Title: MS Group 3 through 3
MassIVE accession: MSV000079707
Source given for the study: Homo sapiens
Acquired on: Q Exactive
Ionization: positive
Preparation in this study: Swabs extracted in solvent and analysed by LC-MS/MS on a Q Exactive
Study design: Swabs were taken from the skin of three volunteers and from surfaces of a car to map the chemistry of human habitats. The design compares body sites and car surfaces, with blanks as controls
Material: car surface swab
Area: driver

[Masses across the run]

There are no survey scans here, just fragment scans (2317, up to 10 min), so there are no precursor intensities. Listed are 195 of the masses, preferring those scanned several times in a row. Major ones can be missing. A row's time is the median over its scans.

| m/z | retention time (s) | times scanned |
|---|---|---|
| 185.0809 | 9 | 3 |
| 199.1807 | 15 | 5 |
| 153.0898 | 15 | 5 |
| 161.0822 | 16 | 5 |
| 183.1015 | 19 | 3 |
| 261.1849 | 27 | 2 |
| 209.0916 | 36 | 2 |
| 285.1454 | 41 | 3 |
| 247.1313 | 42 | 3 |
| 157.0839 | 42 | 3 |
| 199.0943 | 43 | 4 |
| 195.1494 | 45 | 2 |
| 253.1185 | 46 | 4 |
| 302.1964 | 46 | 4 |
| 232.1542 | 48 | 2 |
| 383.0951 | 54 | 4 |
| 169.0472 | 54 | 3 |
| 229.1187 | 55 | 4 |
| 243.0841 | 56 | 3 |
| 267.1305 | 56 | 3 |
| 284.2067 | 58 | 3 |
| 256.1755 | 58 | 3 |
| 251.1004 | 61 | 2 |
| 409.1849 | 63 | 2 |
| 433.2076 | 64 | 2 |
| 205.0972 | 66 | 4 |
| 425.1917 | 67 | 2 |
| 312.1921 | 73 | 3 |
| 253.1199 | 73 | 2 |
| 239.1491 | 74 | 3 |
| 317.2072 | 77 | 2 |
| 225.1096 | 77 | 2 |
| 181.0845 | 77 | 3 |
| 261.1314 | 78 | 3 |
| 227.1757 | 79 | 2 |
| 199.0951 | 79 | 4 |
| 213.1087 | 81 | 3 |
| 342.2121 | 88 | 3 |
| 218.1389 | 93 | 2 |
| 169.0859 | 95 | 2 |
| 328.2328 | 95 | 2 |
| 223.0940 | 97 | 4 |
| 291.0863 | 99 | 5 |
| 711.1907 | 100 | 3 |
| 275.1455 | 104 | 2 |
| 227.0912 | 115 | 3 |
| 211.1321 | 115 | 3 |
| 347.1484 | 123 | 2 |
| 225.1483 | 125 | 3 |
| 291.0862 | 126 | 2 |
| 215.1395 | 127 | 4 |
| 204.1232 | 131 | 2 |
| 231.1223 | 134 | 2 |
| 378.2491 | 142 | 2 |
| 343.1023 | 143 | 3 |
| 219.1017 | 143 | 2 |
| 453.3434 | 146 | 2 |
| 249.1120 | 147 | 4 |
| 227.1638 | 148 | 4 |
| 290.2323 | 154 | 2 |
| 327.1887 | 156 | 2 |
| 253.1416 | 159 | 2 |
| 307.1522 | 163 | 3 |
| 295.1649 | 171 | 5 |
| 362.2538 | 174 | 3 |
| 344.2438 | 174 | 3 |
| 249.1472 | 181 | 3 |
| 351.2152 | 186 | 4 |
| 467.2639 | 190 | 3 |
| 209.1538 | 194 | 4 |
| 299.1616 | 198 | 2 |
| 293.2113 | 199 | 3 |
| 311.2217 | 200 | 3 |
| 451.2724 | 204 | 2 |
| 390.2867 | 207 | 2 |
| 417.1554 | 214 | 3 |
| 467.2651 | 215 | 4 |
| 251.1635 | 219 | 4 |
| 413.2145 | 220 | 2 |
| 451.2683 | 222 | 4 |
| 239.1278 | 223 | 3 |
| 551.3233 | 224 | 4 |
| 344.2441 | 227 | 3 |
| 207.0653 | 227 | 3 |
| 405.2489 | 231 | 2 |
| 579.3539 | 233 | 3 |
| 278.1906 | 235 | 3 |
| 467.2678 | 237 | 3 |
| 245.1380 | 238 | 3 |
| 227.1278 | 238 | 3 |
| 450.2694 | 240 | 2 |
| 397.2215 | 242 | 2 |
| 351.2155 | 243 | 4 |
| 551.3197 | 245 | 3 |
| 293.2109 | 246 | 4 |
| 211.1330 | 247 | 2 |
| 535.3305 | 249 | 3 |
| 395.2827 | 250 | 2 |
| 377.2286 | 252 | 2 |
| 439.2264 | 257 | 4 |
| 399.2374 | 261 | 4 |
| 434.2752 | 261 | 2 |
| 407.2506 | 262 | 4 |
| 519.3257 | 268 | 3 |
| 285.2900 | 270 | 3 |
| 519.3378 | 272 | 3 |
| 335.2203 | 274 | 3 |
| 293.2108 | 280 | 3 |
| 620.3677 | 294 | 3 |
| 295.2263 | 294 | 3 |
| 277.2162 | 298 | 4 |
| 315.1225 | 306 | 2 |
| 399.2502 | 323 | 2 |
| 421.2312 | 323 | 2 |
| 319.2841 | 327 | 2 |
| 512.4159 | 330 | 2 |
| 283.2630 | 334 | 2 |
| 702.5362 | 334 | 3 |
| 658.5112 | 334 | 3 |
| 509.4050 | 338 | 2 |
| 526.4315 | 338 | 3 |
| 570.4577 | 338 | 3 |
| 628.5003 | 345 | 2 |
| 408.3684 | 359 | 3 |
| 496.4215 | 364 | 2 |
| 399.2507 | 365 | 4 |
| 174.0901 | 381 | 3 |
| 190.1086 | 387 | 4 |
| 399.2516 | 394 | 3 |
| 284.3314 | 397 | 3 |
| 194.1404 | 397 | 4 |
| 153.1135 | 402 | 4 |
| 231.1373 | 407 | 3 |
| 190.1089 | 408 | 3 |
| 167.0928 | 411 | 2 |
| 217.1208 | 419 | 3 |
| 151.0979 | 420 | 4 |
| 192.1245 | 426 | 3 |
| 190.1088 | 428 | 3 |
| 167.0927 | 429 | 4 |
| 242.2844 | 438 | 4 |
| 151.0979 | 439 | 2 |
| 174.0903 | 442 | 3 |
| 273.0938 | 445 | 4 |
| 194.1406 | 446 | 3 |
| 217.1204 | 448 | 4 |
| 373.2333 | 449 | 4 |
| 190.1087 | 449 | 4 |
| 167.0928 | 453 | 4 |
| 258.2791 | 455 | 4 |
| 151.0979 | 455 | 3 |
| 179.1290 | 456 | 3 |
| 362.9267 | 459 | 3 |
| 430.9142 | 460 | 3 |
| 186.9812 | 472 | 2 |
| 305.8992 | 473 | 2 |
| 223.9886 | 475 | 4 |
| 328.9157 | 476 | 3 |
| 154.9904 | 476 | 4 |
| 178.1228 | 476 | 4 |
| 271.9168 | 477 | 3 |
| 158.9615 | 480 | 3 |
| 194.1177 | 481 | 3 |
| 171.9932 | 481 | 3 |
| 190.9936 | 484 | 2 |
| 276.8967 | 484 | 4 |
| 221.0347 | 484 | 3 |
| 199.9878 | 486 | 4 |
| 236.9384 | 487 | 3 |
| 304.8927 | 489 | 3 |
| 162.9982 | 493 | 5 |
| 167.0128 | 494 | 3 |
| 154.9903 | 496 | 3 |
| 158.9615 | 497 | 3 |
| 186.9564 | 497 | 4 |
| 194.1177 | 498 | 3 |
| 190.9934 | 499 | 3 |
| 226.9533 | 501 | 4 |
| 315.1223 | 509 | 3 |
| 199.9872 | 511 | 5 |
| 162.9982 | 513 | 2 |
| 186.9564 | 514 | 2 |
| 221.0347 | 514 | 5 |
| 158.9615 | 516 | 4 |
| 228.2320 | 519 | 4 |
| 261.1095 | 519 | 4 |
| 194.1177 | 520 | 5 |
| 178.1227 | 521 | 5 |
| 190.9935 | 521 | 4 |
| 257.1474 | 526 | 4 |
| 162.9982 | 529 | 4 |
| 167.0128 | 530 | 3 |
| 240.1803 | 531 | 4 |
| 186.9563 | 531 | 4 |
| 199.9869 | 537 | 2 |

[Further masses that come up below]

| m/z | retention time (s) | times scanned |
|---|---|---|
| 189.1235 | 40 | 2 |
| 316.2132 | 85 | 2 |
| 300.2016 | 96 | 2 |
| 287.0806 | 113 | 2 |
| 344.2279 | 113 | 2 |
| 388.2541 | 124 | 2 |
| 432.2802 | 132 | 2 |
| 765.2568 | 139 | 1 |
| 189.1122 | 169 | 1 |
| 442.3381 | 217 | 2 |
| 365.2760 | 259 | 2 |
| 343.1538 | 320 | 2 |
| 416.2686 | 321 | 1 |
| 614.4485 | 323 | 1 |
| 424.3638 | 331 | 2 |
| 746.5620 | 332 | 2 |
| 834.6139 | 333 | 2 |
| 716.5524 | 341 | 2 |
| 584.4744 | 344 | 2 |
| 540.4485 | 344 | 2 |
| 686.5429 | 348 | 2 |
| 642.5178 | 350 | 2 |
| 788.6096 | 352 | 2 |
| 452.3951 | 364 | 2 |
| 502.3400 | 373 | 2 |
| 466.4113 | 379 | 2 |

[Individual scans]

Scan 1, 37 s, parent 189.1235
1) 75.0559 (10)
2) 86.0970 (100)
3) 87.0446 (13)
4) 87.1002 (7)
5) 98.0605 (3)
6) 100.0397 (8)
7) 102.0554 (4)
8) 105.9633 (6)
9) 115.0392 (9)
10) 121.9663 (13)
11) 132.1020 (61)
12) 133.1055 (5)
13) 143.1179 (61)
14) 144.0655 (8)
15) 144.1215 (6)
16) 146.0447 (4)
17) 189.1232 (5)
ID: Putatively Gly-Leu (C8H16N2O3, [M+H]+): CC(C)CC(NC(=O)CN)C(=O)O No standard was run, so an isomer is possible. Compound class: Organic acids and derivatives > Carboxylic acids and derivatives.
Annotated peaks: m/z 75.0559 C2H7N2O+ (C6H10O2 lost); m/z 86.0970 C5H12N+ (C3H5NO3 lost); m/z 87.0446 C4H7O2+ (C4H10N2O lost); m/z 98.0605 C5H8NO+ (C3H9NO2 lost); m/z 100.0397 C4H6NO2+ (C4H11NO lost); m/z 115.0392 C5H7O3+ (C3H10N2 lost); m/z 132.1020 C6H14NO2+ (C2H3NO lost); m/z 143.1179 C7H15N2O+ (CH2O2 lost); m/z 144.0655 C6H10NO3+ (C2H7N lost); m/z 189.1232 C8H17N2O3+ precursor

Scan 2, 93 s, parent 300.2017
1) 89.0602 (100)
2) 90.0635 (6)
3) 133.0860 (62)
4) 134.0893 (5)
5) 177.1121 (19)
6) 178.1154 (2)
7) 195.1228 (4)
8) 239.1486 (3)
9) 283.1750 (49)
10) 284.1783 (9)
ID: [M+NH4]+ of C12H26O7: Hexaethylene glycol, OCCOCCOCCOCCOCCOCCO. (p = 0.94). Likely class: Organooxygen compounds.
Candidates for C12H26O7 [M+NH4]+, with the chance of each: Hexaethylene glycol, OCCOCCOCCOCCOCCOCCO: 0.94; something else: 0.06
Annotated peaks: m/z 89.0602 C4H9O2+ (piece *CCOCCO); m/z 133.0860 C6H13O3+ (piece *CCOCCOCCO); m/z 283.1750 C12H27O7+ (NH3 lost)

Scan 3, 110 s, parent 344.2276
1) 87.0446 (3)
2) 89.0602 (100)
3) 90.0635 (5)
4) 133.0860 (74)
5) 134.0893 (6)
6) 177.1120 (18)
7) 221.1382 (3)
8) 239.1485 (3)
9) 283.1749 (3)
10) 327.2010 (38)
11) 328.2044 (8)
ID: [M+NH4]+ of C14H30O8: heptaethylene glycol, OCCOCCOCCOCCOCCOCCOCCO. (p = 0.96). Likely class: Organooxygen compounds.
Candidates for C14H30O8 [M+NH4]+, with the chance of each: heptaethylene glycol, OCCOCCOCCOCCOCCOCCOCCO: 0.96; something else: 0.04
Annotated peaks: m/z 89.0602 C4H9O2+ (piece *CCOCCO); m/z 133.0860 C6H13O3+ (piece *CCOCCOCCO); m/z 177.1120 C8H17O4+ (piece *CCOCCOCCOCCO); m/z 327.2010 C14H31O8+ (NH3 lost)

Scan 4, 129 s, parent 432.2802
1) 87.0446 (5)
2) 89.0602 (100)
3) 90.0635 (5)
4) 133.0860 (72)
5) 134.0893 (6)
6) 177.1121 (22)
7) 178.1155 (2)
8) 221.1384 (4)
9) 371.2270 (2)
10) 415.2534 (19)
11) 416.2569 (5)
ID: Likely Nonaethylene glycol, OCCOCCOCCOCCOCCOCCOCCOCCOCCO (C18H38O10, [M+NH4]+). (p = 0.88). Likely class: Organooxygen compounds.
Candidates for C18H38O10 [M+NH4]+, with the chance of each: Nonaethylene glycol, OCCOCCOCCOCCOCCOCCOCCOCCOCCO: 0.88; something else: 0.12
Annotated peaks: m/z 87.0446 C4H7O2+; m/z 89.0602 C4H9O2+ (piece *CCOCCO); m/z 133.0860 C6H13O3+ (piece *CCOCCOCCO); m/z 177.1121 C8H17O4+ (piece *CCOCCOCCOCCO); m/z 415.2534 C18H39O10+ (NH3 lost)

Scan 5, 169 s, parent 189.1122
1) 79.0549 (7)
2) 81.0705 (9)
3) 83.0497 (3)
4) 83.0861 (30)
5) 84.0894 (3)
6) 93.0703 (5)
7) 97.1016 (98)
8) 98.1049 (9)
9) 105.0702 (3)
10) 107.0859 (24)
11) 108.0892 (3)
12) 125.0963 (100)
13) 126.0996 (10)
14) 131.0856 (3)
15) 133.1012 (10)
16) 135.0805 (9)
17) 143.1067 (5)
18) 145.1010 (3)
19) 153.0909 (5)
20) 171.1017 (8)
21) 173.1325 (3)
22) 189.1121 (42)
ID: Azelaic acid, C9H16O4, [M+H]+, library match (level 2). SMILES O=C(O)CCCCCCCC(=O)O. Class: Lipids and lipid-like molecules / Fatty Acyls.
Annotated peaks: m/z 79.0549 C6H7+; m/z 81.0705 C6H9+ (C3H8O4 lost); m/z 83.0497 C5H7O+ (C4H10O3 lost); m/z 83.0861 C6H11+ (C3H6O4 lost); m/z 93.0703 C7H9+; m/z 97.1016 C7H13+ (C2H4O4 lost); m/z 107.0859 C8H11+; m/z 125.0963 C8H13O+ (CH2O2 + H2O lost); m/z 135.0805 C9H11O+ (3 H2O lost); m/z 143.1067 C8H15O2+ (CH2O2 lost); m/z 153.0909 C9H13O2+ (2 H2O lost); m/z 171.1017 C9H15O3+ (H2O lost); m/z 189.1121 C9H17O4+ precursor

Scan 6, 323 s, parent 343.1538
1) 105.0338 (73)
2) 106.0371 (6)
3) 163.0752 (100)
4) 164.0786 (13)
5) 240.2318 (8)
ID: Tentatively Di(propylene glycol) dibenzoate, CC(COCC(C)OC(=O)c1ccccc1)OC(=O)c1ccccc1 (C20H22O5, [M+H]+). (p = 0.61).
Candidates for C20H22O5 [M+H]+, with the chance of each: Di(propylene glycol) dibenzoate, CC(COCC(C)OC(=O)c1ccccc1)OC(=O)c1ccccc1: 0.61; 2-(2-benzoyloxypropoxy)propyl benzoate, CC(COC(=O)c1ccccc1)OCC(C)OC(=O)c1ccccc1: 0.11; 3-(3-benzoyloxypropoxy)propyl benzoate, O=C(OCCCOCCCOC(=O)c1ccccc1)c1ccccc1: 0.10; 2-(1-benzoyloxypropan-2-yloxy)propyl benzoate, CC(COC(=O)c1ccccc1)OC(C)COC(=O)c1ccccc1: 0.09; something else: 0.09
Annotated peaks: m/z 105.0338 C7H5O+; m/z 163.0752 C10H11O2+ (C10H12O3 lost)

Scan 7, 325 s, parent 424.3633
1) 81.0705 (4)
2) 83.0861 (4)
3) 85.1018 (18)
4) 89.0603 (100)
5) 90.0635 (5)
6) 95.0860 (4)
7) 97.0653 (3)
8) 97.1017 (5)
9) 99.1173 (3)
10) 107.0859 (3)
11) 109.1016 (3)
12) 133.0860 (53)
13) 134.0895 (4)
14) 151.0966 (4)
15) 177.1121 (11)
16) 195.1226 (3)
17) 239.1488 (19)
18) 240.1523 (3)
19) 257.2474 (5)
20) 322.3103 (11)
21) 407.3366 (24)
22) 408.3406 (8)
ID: Likely Laureth-5, CCCCCCCCCCCCOCCOCCOCCOCCOCCO or a close isomer (C22H46O6, [M+NH4]+). (p = 0.80). Likely class: Organooxygen compounds.
Annotated peaks: m/z 81.0705 C6H9+; m/z 85.1018 C6H13+; m/z 95.0860 C7H11+; m/z 97.1017 C7H13+; m/z 239.1488 C10H23O6+ (C12H27N lost); m/z 322.3103 C21H40NO+; m/z 407.3366 C22H47O6+ (NH3 lost)

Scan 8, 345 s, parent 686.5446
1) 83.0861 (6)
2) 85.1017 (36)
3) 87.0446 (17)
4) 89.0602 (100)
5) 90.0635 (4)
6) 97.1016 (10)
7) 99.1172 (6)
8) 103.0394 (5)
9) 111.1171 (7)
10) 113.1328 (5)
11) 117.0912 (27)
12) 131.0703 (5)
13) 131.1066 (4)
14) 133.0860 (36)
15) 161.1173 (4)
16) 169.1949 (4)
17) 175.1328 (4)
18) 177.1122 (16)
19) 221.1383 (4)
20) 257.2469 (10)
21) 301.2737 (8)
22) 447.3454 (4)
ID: Tentatively CCCCCCCCCCCCCCCOCCOCCOCCOCCOCCOCCOCCOCCOCCOCCO or a related isomer (C35H72O11, [M+NH4]+). (p = 0.52). Likely class: Organooxygen compounds.
Annotated peaks: m/z 83.0861 C6H11+; m/z 85.1017 C6H13+; m/z 87.0446 C4H7O2+; m/z 89.0602 C4H9O2+; m/z 97.1016 C7H13+; m/z 99.1172 C7H15+; m/z 103.0394 C4H7O3+; m/z 111.1171 C8H15+; m/z 113.1328 C8H17+; m/z 117.0912 C6H13O2+; m/z 131.0703 C6H11O3+; m/z 131.1066 C7H15O2+; m/z 133.0860 C6H13O3+; m/z 169.1949 C12H25+; m/z 175.1328 C9H19O3+; m/z 177.1122 C8H17O4+; m/z 221.1383 C10H21O5+; m/z 257.2469 C16H33O2+; m/z 301.2737 C18H37O3+

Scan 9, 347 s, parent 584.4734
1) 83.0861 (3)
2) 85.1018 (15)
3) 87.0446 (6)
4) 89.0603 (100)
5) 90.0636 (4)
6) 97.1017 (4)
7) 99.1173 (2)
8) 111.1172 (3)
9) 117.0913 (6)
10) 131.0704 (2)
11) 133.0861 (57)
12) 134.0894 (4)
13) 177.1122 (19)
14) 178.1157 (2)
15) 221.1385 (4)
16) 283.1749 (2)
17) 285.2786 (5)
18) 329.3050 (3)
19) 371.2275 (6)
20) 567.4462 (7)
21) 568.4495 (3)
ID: Tentatively CCCCCCCCCCCCCCOCCOCCOCCOCCOCCOCCOCCOCCO or a related isomer (C30H62O9, [M+NH4]+). (p = 0.65). Likely class: Organooxygen compounds.
Annotated peaks: m/z 85.1018 C6H13+; m/z 87.0446 C4H7O2+; m/z 89.0603 C4H9O2+; m/z 117.0913 C6H13O2+; m/z 133.0861 C6H13O3+; m/z 177.1122 C8H17O4+; m/z 285.2786 C18H37O2+; m/z 371.2275 C16H35O9+; m/z 567.4462 C30H63O9+ (NH3 lost)

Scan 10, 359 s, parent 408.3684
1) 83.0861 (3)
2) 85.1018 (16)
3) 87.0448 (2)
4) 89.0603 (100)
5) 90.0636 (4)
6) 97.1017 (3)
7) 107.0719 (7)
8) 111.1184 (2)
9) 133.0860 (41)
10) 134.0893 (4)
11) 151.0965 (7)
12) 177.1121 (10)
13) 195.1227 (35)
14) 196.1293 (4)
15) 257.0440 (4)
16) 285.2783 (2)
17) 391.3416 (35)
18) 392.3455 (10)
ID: Tentatively 2-[2-[2-(2-tetradecoxyethoxy)ethoxy]ethoxy]ethanol, CCCCCCCCCCCCCCOCCOCCOCCOCCO or a related isomer (C22H46O5, [M+NH4]+). (p = 0.69).
Annotated peaks: m/z 85.1018 C6H13+; m/z 151.0965 C6H15O4+; m/z 195.1227 C8H19O5+; m/z 391.3416 C22H47O5+ (NH3 lost)

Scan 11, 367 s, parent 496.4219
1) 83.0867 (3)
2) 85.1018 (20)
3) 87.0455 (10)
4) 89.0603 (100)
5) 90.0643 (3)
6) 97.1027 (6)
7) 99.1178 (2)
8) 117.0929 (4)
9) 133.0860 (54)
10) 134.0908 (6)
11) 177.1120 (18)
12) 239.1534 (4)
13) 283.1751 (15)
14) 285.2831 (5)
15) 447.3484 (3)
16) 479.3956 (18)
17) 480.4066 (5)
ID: Tentatively 3,6,9,12,15,18-Hexaoxadotriacontan-1-ol, CCCCCCCCCCCCCCOCCOCCOCCOCCOCCOCCO or a related isomer (C26H54O7, [M+NH4]+). (p = 0.59). Likely class: Organooxygen compounds.
Annotated peaks: m/z 85.1018 C6H13+; m/z 283.1751 C12H27O7+; m/z 479.3956 C26H55O7+ (NH3 lost)

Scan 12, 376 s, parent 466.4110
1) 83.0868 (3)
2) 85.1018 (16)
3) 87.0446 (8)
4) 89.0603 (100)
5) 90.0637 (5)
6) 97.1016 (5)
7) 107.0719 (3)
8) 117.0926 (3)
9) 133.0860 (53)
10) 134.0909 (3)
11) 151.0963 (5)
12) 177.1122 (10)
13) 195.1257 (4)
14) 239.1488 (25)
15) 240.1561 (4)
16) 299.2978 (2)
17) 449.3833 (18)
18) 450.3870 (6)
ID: Tentatively CCCCCCCCCCCCCCCOCCOCCOCCOCCOCCO or a related isomer (C25H52O6, [M+NH4]+). (p = 0.54).
Annotated peaks: m/z 85.1018 C6H13+; m/z 87.0446 C4H7O2+; m/z 97.1016 C7H13+; m/z 151.0963 C6H15O4+; m/z 239.1488 C10H23O6+; m/z 449.3833 C25H53O6+ (NH3 lost)

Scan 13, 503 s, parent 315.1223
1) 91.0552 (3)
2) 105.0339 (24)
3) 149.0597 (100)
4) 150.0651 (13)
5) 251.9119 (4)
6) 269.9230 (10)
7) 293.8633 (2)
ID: Likely Diethylene glycol dibenzoate, O=C(OCCOCCOC(=O)c1ccccc1)c1ccccc1 or a close isomer (C18H18O5, [M+H]+). (p = 0.88).
Candidates for C18H18O5 [M+H]+, with the chance of each: Diethylene glycol dibenzoate, O=C(OCCOCCOC(=O)c1ccccc1)c1ccccc1: 0.42; something else: 0.58
Annotated peaks: m/z 105.0339 C7H5O+; m/z 149.0597 C9H9O2+ (C9H10O3 lost)

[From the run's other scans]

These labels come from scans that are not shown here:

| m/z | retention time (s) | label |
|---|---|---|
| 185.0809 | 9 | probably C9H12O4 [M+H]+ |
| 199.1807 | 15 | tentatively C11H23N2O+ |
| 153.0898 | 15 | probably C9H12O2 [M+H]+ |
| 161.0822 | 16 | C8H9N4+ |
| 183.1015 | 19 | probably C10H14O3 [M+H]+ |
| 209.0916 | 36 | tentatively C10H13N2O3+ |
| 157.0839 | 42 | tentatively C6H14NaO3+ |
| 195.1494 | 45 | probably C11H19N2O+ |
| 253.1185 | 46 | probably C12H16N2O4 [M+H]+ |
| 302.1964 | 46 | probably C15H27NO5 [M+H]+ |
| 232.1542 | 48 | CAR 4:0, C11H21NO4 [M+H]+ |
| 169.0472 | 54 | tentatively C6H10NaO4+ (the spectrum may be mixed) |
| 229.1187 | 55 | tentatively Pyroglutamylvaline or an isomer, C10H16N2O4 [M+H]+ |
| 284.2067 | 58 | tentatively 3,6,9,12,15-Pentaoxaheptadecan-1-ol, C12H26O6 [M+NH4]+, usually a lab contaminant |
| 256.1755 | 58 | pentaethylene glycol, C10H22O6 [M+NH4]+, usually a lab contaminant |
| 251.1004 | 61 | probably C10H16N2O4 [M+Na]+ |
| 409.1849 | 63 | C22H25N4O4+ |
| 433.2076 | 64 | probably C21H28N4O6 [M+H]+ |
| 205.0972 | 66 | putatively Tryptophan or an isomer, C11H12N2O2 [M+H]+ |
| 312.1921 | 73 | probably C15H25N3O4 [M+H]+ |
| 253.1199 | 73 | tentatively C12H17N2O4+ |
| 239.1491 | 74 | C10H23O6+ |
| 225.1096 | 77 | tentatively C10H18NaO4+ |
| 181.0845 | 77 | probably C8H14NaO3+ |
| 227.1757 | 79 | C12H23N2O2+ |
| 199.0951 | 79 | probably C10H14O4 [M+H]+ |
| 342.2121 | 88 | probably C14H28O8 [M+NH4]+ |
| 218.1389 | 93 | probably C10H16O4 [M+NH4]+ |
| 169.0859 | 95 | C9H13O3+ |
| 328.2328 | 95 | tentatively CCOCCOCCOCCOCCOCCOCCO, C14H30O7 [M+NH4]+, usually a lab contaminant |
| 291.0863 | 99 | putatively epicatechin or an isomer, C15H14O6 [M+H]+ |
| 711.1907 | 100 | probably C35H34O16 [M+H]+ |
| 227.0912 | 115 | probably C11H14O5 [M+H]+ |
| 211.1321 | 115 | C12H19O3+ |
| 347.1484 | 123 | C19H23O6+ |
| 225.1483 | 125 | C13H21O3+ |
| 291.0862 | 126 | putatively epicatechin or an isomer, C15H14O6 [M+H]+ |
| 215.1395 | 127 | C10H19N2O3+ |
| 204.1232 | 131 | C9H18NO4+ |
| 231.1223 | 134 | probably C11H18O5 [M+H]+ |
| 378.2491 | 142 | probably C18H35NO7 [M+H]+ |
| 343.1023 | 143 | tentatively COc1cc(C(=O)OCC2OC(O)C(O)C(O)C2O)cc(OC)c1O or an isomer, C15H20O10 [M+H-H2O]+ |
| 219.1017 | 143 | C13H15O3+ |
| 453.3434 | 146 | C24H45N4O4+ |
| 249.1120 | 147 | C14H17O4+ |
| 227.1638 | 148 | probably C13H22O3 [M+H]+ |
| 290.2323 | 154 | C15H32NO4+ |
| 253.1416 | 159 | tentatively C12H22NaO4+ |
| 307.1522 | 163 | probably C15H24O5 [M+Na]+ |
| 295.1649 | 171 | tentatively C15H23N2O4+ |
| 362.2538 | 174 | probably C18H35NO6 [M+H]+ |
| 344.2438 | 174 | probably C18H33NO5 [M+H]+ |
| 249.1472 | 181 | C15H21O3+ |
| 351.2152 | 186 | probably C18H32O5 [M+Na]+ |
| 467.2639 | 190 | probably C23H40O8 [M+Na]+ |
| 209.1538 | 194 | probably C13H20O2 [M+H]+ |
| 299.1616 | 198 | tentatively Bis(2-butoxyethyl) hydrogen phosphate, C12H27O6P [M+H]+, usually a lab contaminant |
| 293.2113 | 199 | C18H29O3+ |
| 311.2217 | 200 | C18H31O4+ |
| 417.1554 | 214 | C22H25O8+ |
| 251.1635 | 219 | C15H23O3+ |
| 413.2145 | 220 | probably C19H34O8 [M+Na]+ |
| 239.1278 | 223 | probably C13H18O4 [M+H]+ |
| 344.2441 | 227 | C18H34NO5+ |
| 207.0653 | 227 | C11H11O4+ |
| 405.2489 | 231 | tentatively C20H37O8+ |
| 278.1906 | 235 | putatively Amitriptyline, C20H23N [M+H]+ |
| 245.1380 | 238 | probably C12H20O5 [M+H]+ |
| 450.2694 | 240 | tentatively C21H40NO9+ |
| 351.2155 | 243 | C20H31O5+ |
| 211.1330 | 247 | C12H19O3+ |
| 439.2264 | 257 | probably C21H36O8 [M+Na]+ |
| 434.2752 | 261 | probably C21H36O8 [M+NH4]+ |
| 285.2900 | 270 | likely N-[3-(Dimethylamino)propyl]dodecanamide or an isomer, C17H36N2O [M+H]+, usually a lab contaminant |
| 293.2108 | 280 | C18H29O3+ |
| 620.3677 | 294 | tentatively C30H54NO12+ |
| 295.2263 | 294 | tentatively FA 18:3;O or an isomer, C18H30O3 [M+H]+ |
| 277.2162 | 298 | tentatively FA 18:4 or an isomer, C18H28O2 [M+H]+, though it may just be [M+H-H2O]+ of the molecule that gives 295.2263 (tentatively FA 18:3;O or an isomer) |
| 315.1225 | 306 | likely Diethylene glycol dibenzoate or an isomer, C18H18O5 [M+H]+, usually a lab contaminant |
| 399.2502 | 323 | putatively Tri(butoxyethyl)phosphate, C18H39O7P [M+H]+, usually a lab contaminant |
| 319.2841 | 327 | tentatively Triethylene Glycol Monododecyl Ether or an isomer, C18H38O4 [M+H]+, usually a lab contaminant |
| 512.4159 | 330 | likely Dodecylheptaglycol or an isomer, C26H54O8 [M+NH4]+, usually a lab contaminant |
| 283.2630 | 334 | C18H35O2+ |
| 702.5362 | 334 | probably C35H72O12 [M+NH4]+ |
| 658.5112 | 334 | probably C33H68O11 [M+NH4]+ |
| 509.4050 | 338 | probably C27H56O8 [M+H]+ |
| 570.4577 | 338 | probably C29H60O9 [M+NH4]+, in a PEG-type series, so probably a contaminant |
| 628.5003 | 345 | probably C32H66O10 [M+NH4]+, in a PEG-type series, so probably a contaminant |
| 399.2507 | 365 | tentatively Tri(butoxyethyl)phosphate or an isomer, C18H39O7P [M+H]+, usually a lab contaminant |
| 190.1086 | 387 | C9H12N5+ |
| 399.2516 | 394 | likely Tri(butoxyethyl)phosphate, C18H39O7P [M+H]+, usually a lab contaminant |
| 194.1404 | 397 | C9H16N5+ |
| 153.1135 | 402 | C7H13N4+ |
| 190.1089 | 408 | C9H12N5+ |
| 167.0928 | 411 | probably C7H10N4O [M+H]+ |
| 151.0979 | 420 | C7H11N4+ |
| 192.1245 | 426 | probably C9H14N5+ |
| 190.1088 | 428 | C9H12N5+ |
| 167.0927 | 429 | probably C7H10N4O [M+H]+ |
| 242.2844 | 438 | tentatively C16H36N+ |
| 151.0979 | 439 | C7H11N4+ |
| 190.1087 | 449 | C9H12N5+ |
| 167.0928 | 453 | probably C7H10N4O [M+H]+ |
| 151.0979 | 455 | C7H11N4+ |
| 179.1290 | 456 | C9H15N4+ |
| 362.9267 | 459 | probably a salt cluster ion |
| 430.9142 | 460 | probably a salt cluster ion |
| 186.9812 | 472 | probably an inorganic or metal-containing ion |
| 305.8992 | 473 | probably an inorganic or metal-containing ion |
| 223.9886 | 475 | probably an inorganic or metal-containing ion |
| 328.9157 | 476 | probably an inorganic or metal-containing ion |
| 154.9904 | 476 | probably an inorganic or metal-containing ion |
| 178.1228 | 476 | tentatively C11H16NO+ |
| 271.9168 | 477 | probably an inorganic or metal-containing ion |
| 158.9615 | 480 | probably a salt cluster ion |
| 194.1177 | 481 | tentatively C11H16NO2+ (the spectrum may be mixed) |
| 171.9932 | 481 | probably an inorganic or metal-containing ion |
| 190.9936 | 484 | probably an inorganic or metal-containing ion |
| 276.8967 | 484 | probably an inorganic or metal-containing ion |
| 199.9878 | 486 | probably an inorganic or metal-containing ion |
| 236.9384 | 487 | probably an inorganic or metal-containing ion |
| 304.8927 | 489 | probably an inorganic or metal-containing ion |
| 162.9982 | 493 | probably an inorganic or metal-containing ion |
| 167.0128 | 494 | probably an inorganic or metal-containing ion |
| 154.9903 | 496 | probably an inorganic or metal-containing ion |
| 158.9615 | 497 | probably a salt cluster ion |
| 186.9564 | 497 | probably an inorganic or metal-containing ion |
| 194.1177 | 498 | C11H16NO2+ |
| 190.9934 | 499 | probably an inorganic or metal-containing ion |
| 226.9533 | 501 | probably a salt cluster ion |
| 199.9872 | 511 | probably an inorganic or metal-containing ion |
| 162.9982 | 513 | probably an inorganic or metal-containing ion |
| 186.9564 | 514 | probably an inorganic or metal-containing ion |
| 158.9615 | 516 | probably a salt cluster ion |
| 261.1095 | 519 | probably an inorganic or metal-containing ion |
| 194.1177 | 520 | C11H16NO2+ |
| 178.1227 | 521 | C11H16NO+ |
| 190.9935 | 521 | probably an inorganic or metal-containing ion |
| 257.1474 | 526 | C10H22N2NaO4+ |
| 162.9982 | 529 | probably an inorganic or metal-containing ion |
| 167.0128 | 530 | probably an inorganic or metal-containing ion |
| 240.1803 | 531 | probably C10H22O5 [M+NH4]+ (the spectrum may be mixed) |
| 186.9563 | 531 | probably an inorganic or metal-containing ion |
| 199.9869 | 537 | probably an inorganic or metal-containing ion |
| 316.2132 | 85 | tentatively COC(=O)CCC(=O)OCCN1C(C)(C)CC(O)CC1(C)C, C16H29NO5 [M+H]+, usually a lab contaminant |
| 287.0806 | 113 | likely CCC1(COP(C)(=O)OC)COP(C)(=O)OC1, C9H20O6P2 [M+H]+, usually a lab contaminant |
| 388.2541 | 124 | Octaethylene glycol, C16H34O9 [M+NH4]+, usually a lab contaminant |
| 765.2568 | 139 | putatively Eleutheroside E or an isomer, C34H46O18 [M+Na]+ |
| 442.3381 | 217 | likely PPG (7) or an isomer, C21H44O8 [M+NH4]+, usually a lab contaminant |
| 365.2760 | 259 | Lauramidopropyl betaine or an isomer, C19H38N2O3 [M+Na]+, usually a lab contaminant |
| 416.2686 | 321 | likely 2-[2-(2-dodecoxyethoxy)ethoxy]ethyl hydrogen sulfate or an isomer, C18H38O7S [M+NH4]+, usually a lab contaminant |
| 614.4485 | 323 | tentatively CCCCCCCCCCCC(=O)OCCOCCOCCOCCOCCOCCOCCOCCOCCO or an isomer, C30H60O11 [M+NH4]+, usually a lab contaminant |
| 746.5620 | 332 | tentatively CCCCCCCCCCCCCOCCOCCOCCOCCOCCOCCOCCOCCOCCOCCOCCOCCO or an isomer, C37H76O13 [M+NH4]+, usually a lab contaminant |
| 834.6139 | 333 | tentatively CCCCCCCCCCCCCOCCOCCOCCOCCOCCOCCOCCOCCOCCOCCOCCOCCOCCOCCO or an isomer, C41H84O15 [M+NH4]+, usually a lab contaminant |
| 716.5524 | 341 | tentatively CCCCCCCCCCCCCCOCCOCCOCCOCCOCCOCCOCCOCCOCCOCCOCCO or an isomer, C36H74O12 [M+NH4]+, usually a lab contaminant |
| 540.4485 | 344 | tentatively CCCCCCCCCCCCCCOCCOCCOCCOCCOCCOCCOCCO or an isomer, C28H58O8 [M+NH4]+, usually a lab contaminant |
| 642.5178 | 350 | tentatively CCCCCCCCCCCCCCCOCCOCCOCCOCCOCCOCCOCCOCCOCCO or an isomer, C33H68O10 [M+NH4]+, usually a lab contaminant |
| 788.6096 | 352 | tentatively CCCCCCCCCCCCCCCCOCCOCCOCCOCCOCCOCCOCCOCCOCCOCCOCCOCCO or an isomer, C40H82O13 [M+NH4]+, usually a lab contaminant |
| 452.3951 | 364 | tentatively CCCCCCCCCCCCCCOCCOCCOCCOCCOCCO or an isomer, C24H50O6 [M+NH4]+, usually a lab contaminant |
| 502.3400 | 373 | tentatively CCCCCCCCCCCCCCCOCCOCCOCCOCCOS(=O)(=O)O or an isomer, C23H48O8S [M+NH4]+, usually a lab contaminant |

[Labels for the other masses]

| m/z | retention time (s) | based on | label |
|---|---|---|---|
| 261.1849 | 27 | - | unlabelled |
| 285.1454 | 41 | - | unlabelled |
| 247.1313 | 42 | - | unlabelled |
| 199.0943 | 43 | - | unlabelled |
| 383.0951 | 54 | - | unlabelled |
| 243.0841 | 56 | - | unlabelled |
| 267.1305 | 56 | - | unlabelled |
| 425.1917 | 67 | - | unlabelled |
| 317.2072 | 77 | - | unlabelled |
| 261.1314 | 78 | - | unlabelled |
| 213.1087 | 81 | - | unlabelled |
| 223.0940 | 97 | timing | probably [M+Na]+ of the molecule that gives 218.1389 (C10H16O4) |
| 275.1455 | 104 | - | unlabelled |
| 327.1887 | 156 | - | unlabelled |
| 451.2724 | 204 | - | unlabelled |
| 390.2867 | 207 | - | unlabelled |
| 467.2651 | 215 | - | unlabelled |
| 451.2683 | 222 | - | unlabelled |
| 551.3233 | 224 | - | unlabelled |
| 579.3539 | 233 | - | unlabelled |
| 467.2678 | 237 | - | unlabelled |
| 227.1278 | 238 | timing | probably [M+H-H2O]+ of the molecule that gives 245.1380 (C12H20O5) |
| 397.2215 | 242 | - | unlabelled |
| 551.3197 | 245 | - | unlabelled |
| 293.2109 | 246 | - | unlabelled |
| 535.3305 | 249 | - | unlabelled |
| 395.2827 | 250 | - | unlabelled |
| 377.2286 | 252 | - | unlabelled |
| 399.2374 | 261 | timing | probably [M+H-H2O]+ of the molecule that gives 434.2752 (C21H36O8) |
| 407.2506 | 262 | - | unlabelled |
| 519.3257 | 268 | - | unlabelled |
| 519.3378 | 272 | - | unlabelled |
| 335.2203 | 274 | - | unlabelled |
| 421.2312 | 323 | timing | probably [M+Na]+ of the molecule that gives 399.2502 (putatively Tri(butoxyethyl)phosphate), usually a lab contaminant |
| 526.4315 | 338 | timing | probably [M+NH4]+ of the molecule that gives 509.4050 (C27H56O8) |
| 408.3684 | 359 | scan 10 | tentatively 2-[2-[2-(2-tetradecoxyethoxy)ethoxy]ethoxy]ethanol or an isomer, C22H46O5 [M+NH4]+, usually a lab contaminant |
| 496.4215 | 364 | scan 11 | tentatively 3,6,9,12,15,18-Hexaoxadotriacontan-1-ol or an isomer, C26H54O7 [M+NH4]+, usually a lab contaminant |
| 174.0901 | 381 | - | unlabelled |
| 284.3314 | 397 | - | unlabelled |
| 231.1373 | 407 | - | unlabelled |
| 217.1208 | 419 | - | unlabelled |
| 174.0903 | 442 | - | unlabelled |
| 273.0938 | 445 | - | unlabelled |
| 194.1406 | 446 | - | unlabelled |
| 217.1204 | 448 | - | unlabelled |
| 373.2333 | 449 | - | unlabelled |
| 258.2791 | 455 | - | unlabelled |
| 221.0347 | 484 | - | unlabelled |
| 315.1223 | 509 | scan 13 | likely Diethylene glycol dibenzoate or an isomer, C18H18O5 [M+H]+, usually a lab contaminant |
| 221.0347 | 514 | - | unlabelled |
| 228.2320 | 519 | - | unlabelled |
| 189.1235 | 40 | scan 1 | putatively Gly-Leu or an isomer, C8H16N2O3 [M+H]+ |
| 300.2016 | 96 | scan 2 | Hexaethylene glycol, C12H26O7 [M+NH4]+, usually a lab contaminant |
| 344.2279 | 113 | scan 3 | heptaethylene glycol, C14H30O8 [M+NH4]+, usually a lab contaminant |
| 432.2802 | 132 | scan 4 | likely Nonaethylene glycol, C18H38O10 [M+NH4]+, usually a lab contaminant |
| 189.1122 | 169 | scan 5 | putatively Azelaic acid, C9H16O4 [M+H]+ |
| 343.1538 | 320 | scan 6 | tentatively Di(propylene glycol) dibenzoate, C20H22O5 [M+H]+, usually a lab contaminant |
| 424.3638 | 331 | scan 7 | likely Laureth-5 or an isomer, C22H46O6 [M+NH4]+, usually a lab contaminant |
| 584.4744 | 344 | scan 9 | tentatively CCCCCCCCCCCCCCOCCOCCOCCOCCOCCOCCOCCOCCO or an isomer, C30H62O9 [M+NH4]+, usually a lab contaminant |
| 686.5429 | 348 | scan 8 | tentatively CCCCCCCCCCCCCCCOCCOCCOCCOCCOCCOCCOCCOCCOCCOCCO or an isomer, C35H72O11 [M+NH4]+, usually a lab contaminant |
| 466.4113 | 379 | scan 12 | tentatively CCCCCCCCCCCCCCCOCCOCCOCCOCCOCCO or an isomer, C25H52O6 [M+NH4]+, usually a lab contaminant |

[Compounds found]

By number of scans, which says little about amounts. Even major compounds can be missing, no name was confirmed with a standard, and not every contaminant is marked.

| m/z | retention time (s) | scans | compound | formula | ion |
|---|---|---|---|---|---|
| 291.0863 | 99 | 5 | putatively epicatechin or an isomer | C15H14O6 | [M+H]+ |
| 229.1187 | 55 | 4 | tentatively Pyroglutamylvaline or an isomer | C10H16N2O4 | [M+H]+ |
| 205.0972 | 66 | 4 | putatively Tryptophan or an isomer | C11H12N2O2 | [M+H]+ |
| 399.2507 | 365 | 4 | tentatively Tri(butoxyethyl)phosphate or an isomer, usually a lab contaminant | C18H39O7P | [M+H]+ |
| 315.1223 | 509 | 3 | likely Diethylene glycol dibenzoate or an isomer, usually a lab contaminant | C18H18O5 | [M+H]+ |
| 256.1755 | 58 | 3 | pentaethylene glycol, usually a lab contaminant | C10H22O6 | [M+NH4]+ |
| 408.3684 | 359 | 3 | tentatively 2-[2-[2-(2-tetradecoxyethoxy)ethoxy]ethoxy]ethanol or an isomer, usually a lab contaminant | C22H46O5 | [M+NH4]+ |
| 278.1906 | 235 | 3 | putatively Amitriptyline | C20H23N | [M+H]+ |
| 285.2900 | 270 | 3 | likely N-[3-(Dimethylamino)propyl]dodecanamide or an isomer, usually a lab contaminant | C17H36N2O | [M+H]+ |
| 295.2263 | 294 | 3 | tentatively FA 18:3;O or an isomer | C18H30O3 | [M+H]+ |
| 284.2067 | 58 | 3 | tentatively 3,6,9,12,15-Pentaoxaheptadecan-1-ol, usually a lab contaminant | C12H26O6 | [M+NH4]+ |
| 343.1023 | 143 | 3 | tentatively COc1cc(C(=O)OCC2OC(O)C(O)C(O)C2O)cc(OC)c1O or an isomer | C15H20O10 | [M+H-H2O]+ |
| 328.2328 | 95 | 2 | tentatively CCOCCOCCOCCOCCOCCOCCO, usually a lab contaminant | C14H30O7 | [M+NH4]+ |
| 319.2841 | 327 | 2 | tentatively Triethylene Glycol Monododecyl Ether or an isomer, usually a lab contaminant | C18H38O4 | [M+H]+ |
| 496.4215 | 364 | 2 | tentatively 3,6,9,12,15,18-Hexaoxadotriacontan-1-ol or an isomer, usually a lab contaminant | C26H54O7 | [M+NH4]+ |
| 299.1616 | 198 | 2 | tentatively Bis(2-butoxyethyl) hydrogen phosphate, usually a lab contaminant | C12H27O6P | [M+H]+ |
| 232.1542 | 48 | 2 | CAR 4:0 | C11H21NO4 | [M+H]+ |
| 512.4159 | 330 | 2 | likely Dodecylheptaglycol or an isomer, usually a lab contaminant | C26H54O8 | [M+NH4]+ |
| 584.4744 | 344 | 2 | tentatively CCCCCCCCCCCCCCOCCOCCOCCOCCOCCOCCOCCOCCO or an isomer, usually a lab contaminant | C30H62O9 | [M+NH4]+ |
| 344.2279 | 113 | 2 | heptaethylene glycol, usually a lab contaminant | C14H30O8 | [M+NH4]+ |
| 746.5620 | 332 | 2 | tentatively CCCCCCCCCCCCCOCCOCCOCCOCCOCCOCCOCCOCCOCCOCCOCCOCCO or an isomer, usually a lab contaminant | C37H76O13 | [M+NH4]+ |
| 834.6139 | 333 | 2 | tentatively CCCCCCCCCCCCCOCCOCCOCCOCCOCCOCCOCCOCCOCCOCCOCCOCCOCCOCCO or an isomer, usually a lab contaminant | C41H84O15 | [M+NH4]+ |
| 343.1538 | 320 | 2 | tentatively Di(propylene glycol) dibenzoate, usually a lab contaminant | C20H22O5 | [M+H]+ |
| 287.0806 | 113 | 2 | likely CCC1(COP(C)(=O)OC)COP(C)(=O)OC1, usually a lab contaminant | C9H20O6P2 | [M+H]+ |
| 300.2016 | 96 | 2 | Hexaethylene glycol, usually a lab contaminant | C12H26O7 | [M+NH4]+ |
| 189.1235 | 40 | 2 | putatively Gly-Leu or an isomer | C8H16N2O3 | [M+H]+ |
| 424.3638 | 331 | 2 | likely Laureth-5 or an isomer, usually a lab contaminant | C22H46O6 | [M+NH4]+ |
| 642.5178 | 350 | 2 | tentatively CCCCCCCCCCCCCCCOCCOCCOCCOCCOCCOCCOCCOCCOCCO or an isomer, usually a lab contaminant | C33H68O10 | [M+NH4]+ |
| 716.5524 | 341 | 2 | tentatively CCCCCCCCCCCCCCOCCOCCOCCOCCOCCOCCOCCOCCOCCOCCOCCO or an isomer, usually a lab contaminant | C36H74O12 | [M+NH4]+ |
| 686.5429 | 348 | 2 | tentatively CCCCCCCCCCCCCCCOCCOCCOCCOCCOCCOCCOCCOCCOCCOCCO or an isomer, usually a lab contaminant | C35H72O11 | [M+NH4]+ |
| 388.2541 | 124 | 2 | Octaethylene glycol, usually a lab contaminant | C16H34O9 | [M+NH4]+ |
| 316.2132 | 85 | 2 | tentatively COC(=O)CCC(=O)OCCN1C(C)(C)CC(O)CC1(C)C, usually a lab contaminant | C16H29NO5 | [M+H]+ |
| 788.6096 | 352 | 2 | tentatively CCCCCCCCCCCCCCCCOCCOCCOCCOCCOCCOCCOCCOCCOCCOCCOCCOCCO or an isomer, usually a lab contaminant | C40H82O13 | [M+NH4]+ |
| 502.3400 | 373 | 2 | tentatively CCCCCCCCCCCCCCCOCCOCCOCCOCCOS(=O)(=O)O or an isomer, usually a lab contaminant | C23H48O8S | [M+NH4]+ |
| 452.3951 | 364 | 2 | tentatively CCCCCCCCCCCCCCOCCOCCOCCOCCOCCO or an isomer, usually a lab contaminant | C24H50O6 | [M+NH4]+ |
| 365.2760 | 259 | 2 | Lauramidopropyl betaine or an isomer, usually a lab contaminant | C19H38N2O3 | [M+Na]+ |
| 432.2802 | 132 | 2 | likely Nonaethylene glycol, usually a lab contaminant | C18H38O10 | [M+NH4]+ |
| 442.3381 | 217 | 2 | likely PPG (7) or an isomer, usually a lab contaminant | C21H44O8 | [M+NH4]+ |
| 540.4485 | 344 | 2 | tentatively CCCCCCCCCCCCCCOCCOCCOCCOCCOCCOCCOCCO or an isomer, usually a lab contaminant | C28H58O8 | [M+NH4]+ |
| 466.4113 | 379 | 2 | tentatively CCCCCCCCCCCCCCCOCCOCCOCCOCCOCCO or an isomer, usually a lab contaminant | C25H52O6 | [M+NH4]+ |
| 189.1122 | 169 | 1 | putatively Azelaic acid | C9H16O4 | [M+H]+ |
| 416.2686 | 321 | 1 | likely 2-[2-(2-dodecoxyethoxy)ethoxy]ethyl hydrogen sulfate or an isomer, usually a lab contaminant | C18H38O7S | [M+NH4]+ |
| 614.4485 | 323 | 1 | tentatively CCCCCCCCCCCC(=O)OCCOCCOCCOCCOCCOCCOCCOCCOCCO or an isomer, usually a lab contaminant | C30H60O11 | [M+NH4]+ |
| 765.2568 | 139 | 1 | putatively Eleutheroside E or an isomer | C34H46O18 | [M+Na]+ |